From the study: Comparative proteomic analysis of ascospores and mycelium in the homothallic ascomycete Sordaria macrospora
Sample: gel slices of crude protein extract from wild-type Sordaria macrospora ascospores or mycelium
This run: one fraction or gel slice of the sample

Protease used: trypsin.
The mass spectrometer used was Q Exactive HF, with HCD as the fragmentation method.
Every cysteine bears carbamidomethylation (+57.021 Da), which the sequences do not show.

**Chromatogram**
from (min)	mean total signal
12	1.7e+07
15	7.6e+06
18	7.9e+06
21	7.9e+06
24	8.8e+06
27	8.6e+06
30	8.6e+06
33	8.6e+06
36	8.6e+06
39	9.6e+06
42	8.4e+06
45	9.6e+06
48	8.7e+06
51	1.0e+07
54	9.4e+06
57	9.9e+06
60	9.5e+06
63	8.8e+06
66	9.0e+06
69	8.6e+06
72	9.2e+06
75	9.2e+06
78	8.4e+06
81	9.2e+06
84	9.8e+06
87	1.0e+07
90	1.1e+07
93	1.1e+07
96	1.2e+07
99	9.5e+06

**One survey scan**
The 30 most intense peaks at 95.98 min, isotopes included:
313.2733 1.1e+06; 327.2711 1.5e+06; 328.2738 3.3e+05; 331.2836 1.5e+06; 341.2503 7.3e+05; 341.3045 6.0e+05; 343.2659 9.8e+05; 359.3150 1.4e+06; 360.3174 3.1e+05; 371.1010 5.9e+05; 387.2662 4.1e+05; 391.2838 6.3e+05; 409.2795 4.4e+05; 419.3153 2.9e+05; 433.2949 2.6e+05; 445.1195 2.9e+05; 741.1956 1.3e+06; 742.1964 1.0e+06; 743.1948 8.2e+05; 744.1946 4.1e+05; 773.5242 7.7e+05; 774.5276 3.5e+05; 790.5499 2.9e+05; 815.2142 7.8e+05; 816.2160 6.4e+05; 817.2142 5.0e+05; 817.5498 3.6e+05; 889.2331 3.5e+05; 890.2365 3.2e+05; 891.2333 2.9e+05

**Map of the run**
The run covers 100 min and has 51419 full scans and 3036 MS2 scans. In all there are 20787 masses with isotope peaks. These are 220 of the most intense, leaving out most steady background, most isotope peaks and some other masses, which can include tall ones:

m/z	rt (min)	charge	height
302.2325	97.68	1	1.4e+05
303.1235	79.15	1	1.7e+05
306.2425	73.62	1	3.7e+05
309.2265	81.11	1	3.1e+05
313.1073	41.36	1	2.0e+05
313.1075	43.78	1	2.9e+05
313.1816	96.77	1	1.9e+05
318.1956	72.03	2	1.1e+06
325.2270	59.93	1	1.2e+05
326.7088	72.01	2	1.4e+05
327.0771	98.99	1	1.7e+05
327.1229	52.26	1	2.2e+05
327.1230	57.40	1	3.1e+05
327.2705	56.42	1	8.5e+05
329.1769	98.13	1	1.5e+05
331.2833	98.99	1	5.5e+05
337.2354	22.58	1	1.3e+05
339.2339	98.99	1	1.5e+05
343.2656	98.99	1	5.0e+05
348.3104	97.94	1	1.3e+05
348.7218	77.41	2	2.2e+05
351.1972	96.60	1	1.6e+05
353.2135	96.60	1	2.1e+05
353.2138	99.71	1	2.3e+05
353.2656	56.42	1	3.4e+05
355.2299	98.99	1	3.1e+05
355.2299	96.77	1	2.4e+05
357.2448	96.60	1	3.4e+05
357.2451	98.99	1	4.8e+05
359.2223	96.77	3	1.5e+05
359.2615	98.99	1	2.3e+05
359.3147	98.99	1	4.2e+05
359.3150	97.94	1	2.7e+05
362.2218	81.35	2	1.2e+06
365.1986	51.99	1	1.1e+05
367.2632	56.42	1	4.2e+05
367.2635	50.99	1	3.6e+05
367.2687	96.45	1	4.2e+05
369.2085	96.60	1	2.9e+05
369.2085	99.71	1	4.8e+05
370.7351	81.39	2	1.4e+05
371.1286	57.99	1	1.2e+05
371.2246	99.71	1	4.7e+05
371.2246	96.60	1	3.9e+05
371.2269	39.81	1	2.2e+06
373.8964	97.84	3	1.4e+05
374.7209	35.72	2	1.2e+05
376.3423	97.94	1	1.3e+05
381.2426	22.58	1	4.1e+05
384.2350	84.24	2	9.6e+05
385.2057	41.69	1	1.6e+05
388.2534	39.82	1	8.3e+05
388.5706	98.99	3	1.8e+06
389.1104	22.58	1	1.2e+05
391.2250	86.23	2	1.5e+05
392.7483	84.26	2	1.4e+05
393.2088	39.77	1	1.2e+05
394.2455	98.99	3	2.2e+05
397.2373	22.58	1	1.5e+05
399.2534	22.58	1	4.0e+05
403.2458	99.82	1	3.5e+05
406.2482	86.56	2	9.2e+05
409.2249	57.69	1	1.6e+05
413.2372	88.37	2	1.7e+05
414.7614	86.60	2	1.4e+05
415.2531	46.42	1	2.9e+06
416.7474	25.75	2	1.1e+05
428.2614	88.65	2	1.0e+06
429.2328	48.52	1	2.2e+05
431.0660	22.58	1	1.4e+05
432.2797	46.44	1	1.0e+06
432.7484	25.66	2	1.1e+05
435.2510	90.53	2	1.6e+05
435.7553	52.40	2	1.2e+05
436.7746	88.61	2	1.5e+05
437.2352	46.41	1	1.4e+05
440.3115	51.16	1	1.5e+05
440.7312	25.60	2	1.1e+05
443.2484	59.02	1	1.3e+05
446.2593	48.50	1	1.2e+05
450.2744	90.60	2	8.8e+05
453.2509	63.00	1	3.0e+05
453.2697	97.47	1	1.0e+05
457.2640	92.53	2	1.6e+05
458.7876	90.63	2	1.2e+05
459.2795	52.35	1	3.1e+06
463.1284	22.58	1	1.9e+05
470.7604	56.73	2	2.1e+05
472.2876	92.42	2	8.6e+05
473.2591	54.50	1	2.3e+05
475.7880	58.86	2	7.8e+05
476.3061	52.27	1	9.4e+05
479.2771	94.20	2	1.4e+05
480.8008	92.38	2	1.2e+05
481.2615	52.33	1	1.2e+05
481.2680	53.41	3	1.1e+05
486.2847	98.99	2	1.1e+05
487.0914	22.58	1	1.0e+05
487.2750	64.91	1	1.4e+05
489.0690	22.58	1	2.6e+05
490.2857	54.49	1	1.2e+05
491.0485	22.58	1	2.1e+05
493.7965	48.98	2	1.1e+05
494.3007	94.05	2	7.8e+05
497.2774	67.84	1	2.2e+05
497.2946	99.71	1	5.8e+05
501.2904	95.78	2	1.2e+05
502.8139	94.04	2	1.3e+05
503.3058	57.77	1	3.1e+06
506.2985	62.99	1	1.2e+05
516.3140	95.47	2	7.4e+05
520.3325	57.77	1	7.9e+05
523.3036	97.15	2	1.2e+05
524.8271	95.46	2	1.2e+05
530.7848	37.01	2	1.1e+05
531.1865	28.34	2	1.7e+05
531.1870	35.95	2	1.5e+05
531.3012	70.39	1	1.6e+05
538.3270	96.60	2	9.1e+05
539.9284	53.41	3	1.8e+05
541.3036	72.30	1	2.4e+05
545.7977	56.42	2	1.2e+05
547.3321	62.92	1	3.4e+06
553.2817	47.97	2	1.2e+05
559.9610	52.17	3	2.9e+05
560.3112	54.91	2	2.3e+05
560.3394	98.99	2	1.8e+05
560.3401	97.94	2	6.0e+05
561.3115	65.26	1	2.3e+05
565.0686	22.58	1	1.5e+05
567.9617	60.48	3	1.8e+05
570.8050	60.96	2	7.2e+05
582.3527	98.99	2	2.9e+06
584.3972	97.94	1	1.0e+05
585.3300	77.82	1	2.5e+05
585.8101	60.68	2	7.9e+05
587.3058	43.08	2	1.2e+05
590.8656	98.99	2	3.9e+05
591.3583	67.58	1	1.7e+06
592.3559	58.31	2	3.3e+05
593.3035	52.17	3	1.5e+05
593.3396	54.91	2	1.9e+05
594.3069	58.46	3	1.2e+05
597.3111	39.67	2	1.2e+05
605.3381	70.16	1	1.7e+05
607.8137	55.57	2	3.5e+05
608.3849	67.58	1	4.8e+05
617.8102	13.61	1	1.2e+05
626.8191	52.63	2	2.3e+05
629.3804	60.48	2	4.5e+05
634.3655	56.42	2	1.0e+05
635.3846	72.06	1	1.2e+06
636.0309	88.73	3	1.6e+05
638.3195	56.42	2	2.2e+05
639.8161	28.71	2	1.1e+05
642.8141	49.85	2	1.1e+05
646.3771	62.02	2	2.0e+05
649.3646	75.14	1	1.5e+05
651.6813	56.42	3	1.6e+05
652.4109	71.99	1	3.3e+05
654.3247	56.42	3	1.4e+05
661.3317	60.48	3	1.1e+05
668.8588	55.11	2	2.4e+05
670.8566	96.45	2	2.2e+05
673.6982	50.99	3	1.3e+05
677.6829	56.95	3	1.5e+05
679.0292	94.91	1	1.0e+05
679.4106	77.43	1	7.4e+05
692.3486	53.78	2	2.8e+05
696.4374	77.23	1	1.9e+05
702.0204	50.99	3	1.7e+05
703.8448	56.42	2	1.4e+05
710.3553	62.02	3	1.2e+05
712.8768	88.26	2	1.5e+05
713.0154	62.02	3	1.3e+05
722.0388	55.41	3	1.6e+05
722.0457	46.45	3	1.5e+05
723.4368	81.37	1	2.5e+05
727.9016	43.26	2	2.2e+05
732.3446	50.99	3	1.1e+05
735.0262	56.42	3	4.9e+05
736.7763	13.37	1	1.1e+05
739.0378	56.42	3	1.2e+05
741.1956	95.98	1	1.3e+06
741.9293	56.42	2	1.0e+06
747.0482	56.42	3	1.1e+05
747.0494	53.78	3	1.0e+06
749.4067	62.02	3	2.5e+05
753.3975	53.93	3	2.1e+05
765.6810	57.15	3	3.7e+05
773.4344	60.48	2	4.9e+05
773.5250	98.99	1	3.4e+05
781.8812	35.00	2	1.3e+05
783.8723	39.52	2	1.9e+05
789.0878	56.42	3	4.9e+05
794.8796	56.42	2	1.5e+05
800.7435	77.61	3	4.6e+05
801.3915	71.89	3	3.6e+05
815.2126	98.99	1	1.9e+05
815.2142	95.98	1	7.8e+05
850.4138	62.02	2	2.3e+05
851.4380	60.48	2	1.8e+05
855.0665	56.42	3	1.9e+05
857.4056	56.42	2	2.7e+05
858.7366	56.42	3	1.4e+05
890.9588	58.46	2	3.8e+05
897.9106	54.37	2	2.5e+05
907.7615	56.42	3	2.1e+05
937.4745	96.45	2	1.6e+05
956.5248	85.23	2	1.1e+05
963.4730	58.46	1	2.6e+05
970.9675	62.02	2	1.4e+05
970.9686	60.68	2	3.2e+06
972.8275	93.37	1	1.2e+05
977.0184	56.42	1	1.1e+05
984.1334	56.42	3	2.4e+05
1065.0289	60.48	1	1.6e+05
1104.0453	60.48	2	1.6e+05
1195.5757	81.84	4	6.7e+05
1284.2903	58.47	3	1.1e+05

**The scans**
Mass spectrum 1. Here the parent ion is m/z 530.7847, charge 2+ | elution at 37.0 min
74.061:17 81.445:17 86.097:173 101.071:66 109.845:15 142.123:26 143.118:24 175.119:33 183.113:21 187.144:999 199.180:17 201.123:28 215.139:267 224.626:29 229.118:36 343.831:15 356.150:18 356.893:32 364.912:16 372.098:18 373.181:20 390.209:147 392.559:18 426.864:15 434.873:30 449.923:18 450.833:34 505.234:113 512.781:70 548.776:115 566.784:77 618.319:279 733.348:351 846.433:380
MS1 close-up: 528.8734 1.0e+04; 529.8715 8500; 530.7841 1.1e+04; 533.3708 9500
Suggested sequence: TLLDIDNTR - 0.99
Protein: Keratin, type I cytoskeletal 9 (KRT9, P35527, Homo sapiens) (or a close relative), a common contaminant
Identified fragments:
  175.12 y1
  390.21 y3
  505.23 y4
  618.32 y5
  733.35 y6
  846.43 y7
  215.14 b2
  373.18 y3-NH3
  74.06 a1
  187.14 a2
  201.12 int. LD-CO
  229.12 int. LD
  86.10 immonium L/I

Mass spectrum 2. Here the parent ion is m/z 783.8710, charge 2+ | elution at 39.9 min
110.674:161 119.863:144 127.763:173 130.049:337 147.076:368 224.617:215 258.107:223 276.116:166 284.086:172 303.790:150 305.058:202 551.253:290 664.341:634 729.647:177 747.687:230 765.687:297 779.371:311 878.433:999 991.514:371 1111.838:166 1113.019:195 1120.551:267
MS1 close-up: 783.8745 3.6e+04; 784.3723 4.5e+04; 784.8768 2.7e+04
Suggested sequence: LGEHNIDVLEGNEQ - 0.99
Protein: Trypsin (P00761, Sus scrofa), a common contaminant
Identified fragments:
  147.08 y1
  276.12 y2
  551.25 b5
  664.34 b6
  779.37 b7
  878.43 b8
  991.51 b9
  1120.55 b10
  130.05 y1-NH3
  258.11 y2-H2O

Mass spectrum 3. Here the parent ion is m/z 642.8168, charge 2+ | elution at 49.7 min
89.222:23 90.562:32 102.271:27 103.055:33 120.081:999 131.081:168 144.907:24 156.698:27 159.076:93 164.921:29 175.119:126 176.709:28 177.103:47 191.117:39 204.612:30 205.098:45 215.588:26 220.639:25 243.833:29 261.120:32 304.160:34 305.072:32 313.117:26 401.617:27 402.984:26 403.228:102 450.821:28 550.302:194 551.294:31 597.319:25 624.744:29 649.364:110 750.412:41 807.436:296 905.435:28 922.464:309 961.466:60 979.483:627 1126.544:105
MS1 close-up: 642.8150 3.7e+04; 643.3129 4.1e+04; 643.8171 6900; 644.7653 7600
Suggested sequence: SAFGN[+0.9840]GTVFVER - 0.99
Protein: Pyruvate carboxylase (SMACR_05967, A0A8S8ZUM7)
Identified fragments:
  175.12 y1
  304.16 y2
  403.23 y3
  550.30 y4
  649.36 y5
  750.41 y6
  807.44 y7
  922.46 y8
  979.48 y9
  1126.54 y10
  159.08 b2
  905.44 y8-NH3
  961.47 y9-H2O
  131.08 a2
  177.10 int. FG-CO
  205.10 int. FG
  120.08 immonium F

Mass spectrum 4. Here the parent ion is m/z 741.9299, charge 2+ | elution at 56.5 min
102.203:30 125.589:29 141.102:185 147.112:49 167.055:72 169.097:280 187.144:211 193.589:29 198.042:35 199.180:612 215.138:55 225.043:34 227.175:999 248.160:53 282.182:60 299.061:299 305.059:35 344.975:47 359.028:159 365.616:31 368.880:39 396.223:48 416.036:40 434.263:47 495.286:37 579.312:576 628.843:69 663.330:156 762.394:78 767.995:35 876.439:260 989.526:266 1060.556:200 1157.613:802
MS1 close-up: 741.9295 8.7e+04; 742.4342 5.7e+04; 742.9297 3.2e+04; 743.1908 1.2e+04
Suggested sequence: LLVPAINVNDSVTK - 0.99
Protein: Adenosylhomocysteinase (SMACR_03032, A0A8S8ZTV9)
Identified fragments:
  147.11 y1
  248.16 y2
  434.26 y4
  663.33 y6
  762.39 y7
  876.44 y8
  989.53 y9
  1060.56 y10
  1157.61 y11
  579.31 y11^2
  628.84 y12^2
  227.18 b2
  199.18 a2
  141.10 int. PA-CO
  169.10 int. PA
  282.18 int. PAI
  396.22 int. PAIN

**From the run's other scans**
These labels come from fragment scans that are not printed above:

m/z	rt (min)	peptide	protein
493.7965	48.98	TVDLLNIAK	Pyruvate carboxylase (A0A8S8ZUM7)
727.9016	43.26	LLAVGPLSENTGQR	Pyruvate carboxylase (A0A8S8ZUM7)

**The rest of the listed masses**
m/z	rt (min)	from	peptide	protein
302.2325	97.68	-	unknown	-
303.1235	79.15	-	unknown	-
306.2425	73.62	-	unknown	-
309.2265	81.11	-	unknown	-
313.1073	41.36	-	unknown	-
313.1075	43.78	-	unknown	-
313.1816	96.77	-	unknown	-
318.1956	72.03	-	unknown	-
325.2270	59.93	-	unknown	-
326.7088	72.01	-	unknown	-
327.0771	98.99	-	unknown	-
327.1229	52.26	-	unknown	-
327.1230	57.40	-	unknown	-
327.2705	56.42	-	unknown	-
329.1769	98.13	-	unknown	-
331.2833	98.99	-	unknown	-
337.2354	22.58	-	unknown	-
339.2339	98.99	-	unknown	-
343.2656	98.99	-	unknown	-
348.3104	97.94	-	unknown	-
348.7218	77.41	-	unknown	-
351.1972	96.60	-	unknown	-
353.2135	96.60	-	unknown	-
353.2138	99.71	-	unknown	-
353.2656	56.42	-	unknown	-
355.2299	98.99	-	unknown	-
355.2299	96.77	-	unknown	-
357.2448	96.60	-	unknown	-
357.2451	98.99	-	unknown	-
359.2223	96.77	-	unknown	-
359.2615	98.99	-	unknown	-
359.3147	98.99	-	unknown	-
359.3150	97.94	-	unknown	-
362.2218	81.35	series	likely a PEG-type polymer or detergent, one of a series 44.026 Da apart in neutral mass	-
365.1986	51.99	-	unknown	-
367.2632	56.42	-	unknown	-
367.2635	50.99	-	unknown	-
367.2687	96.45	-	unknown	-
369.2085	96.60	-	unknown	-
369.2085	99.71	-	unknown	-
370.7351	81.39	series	likely a PEG-type polymer or detergent, one of a series 44.026 Da apart in neutral mass	-
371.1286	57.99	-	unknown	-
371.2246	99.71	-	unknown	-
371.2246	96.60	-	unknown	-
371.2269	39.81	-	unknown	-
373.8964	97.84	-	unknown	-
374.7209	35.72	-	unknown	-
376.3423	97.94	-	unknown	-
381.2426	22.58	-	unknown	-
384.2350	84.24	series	likely a PEG-type polymer or detergent, one of a series 44.026 Da apart in neutral mass	-
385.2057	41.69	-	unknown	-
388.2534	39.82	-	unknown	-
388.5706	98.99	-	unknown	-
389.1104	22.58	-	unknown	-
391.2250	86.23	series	likely a PEG-type polymer or detergent, one of a series 44.026 Da apart in neutral mass	-
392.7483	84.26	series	likely a PEG-type polymer or detergent, one of a series 44.026 Da apart in neutral mass	-
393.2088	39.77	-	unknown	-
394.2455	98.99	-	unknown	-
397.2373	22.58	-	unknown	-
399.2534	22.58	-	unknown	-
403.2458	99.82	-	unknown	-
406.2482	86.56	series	likely a PEG-type polymer or detergent, one of a series 44.026 Da apart in neutral mass	-
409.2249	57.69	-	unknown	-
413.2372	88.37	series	likely a PEG-type polymer or detergent, one of a series 44.026 Da apart in neutral mass	-
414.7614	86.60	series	likely a PEG-type polymer or detergent, one of a series 44.026 Da apart in neutral mass	-
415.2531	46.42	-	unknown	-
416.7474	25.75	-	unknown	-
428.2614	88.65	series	likely a PEG-type polymer or detergent, one of a series 44.026 Da apart in neutral mass	-
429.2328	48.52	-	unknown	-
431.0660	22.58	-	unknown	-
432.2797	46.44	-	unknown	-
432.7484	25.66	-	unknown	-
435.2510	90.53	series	likely a PEG-type polymer or detergent, one of a series 44.026 Da apart in neutral mass	-
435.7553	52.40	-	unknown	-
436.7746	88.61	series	likely a PEG-type polymer or detergent, one of a series 44.026 Da apart in neutral mass	-
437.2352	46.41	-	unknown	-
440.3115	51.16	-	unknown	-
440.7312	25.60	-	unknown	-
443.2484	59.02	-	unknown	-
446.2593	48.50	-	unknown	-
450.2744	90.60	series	likely a PEG-type polymer or detergent, one of a series 44.026 Da apart in neutral mass	-
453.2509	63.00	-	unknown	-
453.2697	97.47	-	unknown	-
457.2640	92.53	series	likely a PEG-type polymer or detergent, one of a series 44.026 Da apart in neutral mass	-
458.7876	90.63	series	likely a PEG-type polymer or detergent, one of a series 44.026 Da apart in neutral mass	-
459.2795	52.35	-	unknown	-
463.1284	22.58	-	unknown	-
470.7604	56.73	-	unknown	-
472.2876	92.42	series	likely a PEG-type polymer or detergent, one of a series 44.026 Da apart in neutral mass	-
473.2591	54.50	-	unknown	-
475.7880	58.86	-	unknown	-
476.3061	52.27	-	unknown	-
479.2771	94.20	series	likely a PEG-type polymer or detergent, one of a series 44.026 Da apart in neutral mass	-
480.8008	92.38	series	likely a PEG-type polymer or detergent, one of a series 44.026 Da apart in neutral mass	-
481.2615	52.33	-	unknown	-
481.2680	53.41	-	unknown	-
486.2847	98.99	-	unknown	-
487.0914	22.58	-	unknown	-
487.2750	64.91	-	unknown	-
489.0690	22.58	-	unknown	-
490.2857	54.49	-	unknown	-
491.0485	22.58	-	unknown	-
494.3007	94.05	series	likely a PEG-type polymer or detergent, one of a series 44.026 Da apart in neutral mass	-
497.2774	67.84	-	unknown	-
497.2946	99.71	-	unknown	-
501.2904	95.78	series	likely a PEG-type polymer or detergent, one of a series 44.026 Da apart in neutral mass	-
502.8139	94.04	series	likely a PEG-type polymer or detergent, one of a series 44.026 Da apart in neutral mass	-
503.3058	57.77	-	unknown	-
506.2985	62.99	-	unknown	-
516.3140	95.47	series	likely a PEG-type polymer or detergent, one of a series 44.026 Da apart in neutral mass	-
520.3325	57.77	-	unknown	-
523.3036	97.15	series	likely a PEG-type polymer or detergent, one of a series 44.026 Da apart in neutral mass	-
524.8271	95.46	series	likely a PEG-type polymer or detergent, one of a series 44.026 Da apart in neutral mass	-
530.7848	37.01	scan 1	TLLDIDNTR	KRT9 of Homo sapiens (or a close relative), a contaminant
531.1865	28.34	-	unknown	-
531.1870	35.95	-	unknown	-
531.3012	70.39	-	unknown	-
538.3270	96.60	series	likely a PEG-type polymer or detergent, one of a series 44.026 Da apart in neutral mass	-
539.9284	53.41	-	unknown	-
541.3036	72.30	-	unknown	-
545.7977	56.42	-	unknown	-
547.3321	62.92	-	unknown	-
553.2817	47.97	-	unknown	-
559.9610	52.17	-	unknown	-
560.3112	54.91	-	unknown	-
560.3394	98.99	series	likely a PEG-type polymer or detergent, one of a series 44.026 Da apart in neutral mass	-
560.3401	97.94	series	likely a PEG-type polymer or detergent, one of a series 44.026 Da apart in neutral mass	-
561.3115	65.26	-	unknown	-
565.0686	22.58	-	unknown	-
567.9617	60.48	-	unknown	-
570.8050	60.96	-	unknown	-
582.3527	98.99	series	likely a PEG-type polymer or detergent, one of a series 44.026 Da apart in neutral mass	-
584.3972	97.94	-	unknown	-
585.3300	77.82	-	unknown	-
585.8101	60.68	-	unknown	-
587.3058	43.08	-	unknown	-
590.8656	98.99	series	likely a PEG-type polymer or detergent, one of a series 44.026 Da apart in neutral mass	-
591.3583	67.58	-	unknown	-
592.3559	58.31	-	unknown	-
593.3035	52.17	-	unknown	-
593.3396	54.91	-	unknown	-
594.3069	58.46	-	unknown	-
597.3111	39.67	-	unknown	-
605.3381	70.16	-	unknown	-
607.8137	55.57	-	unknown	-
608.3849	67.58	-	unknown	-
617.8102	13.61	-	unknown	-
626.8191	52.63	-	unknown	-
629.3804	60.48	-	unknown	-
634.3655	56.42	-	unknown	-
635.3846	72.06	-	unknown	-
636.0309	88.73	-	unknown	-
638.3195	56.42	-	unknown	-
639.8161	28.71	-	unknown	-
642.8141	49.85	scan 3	SAFGN[+0.9840]GTVFVER	Pyruvate carboxylase (A0A8S8ZUM7)
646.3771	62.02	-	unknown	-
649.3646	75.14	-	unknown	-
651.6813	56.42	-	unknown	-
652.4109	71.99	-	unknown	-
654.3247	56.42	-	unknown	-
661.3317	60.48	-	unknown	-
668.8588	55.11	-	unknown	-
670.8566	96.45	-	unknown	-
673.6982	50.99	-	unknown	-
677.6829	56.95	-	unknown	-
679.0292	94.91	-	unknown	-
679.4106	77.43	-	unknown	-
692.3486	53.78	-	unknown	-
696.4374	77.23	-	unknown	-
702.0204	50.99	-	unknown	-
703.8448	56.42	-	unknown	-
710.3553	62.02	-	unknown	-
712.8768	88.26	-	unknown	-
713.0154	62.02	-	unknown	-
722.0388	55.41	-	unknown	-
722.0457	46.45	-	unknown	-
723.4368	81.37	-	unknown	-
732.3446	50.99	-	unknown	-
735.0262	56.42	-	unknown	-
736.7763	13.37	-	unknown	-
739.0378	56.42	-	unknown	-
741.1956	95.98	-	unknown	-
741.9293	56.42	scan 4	LLVPAINVNDSVTK	Adenosylhomocysteinase (A0A8S8ZTV9)
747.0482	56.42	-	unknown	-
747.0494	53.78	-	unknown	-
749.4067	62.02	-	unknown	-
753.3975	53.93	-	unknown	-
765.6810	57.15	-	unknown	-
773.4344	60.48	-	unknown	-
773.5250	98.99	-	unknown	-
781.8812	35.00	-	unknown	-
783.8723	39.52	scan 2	LGEHNIDVLEGNEQ	Trypsin (P00761) of Sus scrofa, a contaminant
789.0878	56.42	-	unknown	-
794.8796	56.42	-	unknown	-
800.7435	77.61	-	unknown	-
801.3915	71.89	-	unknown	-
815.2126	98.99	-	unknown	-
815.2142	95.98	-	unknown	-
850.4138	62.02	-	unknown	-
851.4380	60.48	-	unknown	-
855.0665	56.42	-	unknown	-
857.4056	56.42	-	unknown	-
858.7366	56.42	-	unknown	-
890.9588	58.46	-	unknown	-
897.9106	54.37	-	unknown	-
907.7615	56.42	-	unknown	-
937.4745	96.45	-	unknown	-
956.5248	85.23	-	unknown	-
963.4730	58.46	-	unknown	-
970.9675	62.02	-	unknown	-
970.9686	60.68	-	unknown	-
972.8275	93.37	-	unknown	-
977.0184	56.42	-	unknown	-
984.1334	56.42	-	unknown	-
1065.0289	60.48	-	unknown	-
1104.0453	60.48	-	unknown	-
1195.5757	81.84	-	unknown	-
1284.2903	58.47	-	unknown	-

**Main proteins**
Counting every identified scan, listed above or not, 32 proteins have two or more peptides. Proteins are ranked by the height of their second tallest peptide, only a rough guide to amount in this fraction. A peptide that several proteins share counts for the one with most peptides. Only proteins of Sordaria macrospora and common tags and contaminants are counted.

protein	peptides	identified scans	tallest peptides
Pyruvate carboxylase (SMACR_05967, A0A8S8ZUM7)	19	33	2.4e+05 2.4e+05 2.2e+05
Trypsin (P00761, Sus scrofa), a common contaminant	3	14	2.6e+06 1.9e+05 0
Keratin, type II cytoskeletal 1 (KRT1, P04264, Homo sapiens), a common contaminant	7	9	2.3e+05 1.2e+05 9.4e+04
Adenosylhomocysteinase (SMACR_03032, A0A8S8ZTV9)	4	8	1.0e+06 1.2e+05 4.8e+04
PH domain-containing protein (SMACR_00211, A0A8S9A1B3)	7	10	1.7e+05 7.7e+04 7.0e+04
Sulfite reductase [NADPH] subunit beta (SMACR_07163, A0A8S8ZTY8)	10	13	8.2e+04 7.5e+04 5.9e+04
Fatty acid synthase subunit beta (SMACR_00840, A0A8S8ZKQ6)	13	20	7.5e+04 7.3e+04 6.0e+04
Elongation factor 3 (SMACR_03040, A0A8S8ZNZ7)	10	10	2.4e+05 7.2e+04 4.9e+04
Fatty acid synthase subunit alpha (SMACR_00841, A0A8S8ZM27)	6	7	6.6e+04 5.8e+04 5.2e+04
Pyrimidine-specific carbamoyl phosphate synthase-aspartate carbamoyl transferase (SMACR_00930, A0A8S8ZWV7)	11	17	8.0e+04 5.4e+04 4.5e+04
Clathrin heavy chain (SMACR_05963, A0A8S8ZQY1)	9	13	8.6e+04 5.2e+04 4.0e+04
Elongation factor 2 (SMACR_00852, A0A8S9A7J5)	6	8	9.0e+04 4.9e+04 4.4e+04
Alpha-aminoadipate reductase (SMACR_01210, A0A8S8ZNX2)	4	6	5.1e+04 4.7e+04 3.7e+04
Phosphoribosylformylglycinamidine synthase (SMACR_03769, A0A8S8ZIR4)	4	4	4.9e+04 4.6e+04 2.9e+04
Isoleucine--tRNA ligase, cytoplasmic (SMACR_07812, A0A8S8ZH26)	9	12	4.8e+04 4.4e+04 4.0e+04
K Homology domain-containing protein (SMACR_06322, A0A8S9A2Y0)	5	5	6.4e+04 4.4e+04 4.3e+04
Carbamoyl phosphate synthase arginine-specific large chain, mitochondrial (SMACR_04331, A0A8S9A1H8)	4	5	5.3e+04 4.2e+04 3.6e+04
Glutamate synthase [NADH] (SMACR_02431, A0A8S8ZNE8)	6	7	4.2e+04 3.7e+04 3.6e+04
Pentafunctional AROM polypeptide (SMACR_02366, A0A8S8ZL03)	4	4	3.7e+04 3.4e+04 0
Keratin, type I cytoskeletal 10 (KRT10, P13645, Homo sapiens), a common contaminant	3	3	4.1e+04 3.3e+04 2.4e+04
26S proteasome regulatory subunit RPN2 (SMACR_08623, A0A8S8ZDR2)	4	4	4.2e+04 2.8e+04 2.3e+04
Keratin, type I cytoskeletal 9 (KRT9, P35527, Homo sapiens), a common contaminant	2	3	1.1e+05 2.8e+04
Biotin carboxylase (SMACR_09567, A0A8S8ZG96)	2	3	3.9e+04 2.8e+04
Clustered mitochondria protein homolog (CLU1, A0A8S8ZTN5)	5	5	3.3e+04 2.7e+04 2.6e+04
Coatomer subunit alpha (SMACR_03535, A0A8S8ZZB5)	3	4	2.4e+04 7900 7100
TATA-binding protein interacting (TIP20) domain-containing protein (SMACR_07972, A0A8S8ZMD9)	3	3	0 0 0
Protein transport protein SEC31 (SMACR_06728, A0A8S8ZL78)	2	3	4.0e+04 0
Keratin, type II cytoskeletal 2 epidermal (KRT2, P35908, Homo sapiens), a common contaminant	2	2	3.0e+04 0
eIF-2-alpha kinase activator GCN1 (SMACR_07644, A0A8S8ZWV6)	2	2	0 0
Uncharacterized protein (SMACR_03465, A0A8S8ZXP4)	2	2	0 0
5-oxoprolinase (SMACR_03136, A0A8S8ZXX1)	2	2	4.9e+04 0
Eukaryotic translation initiation factor 3 subunit A (TIF32, A0A8S8ZVP5)	2	2	6.3e+04 0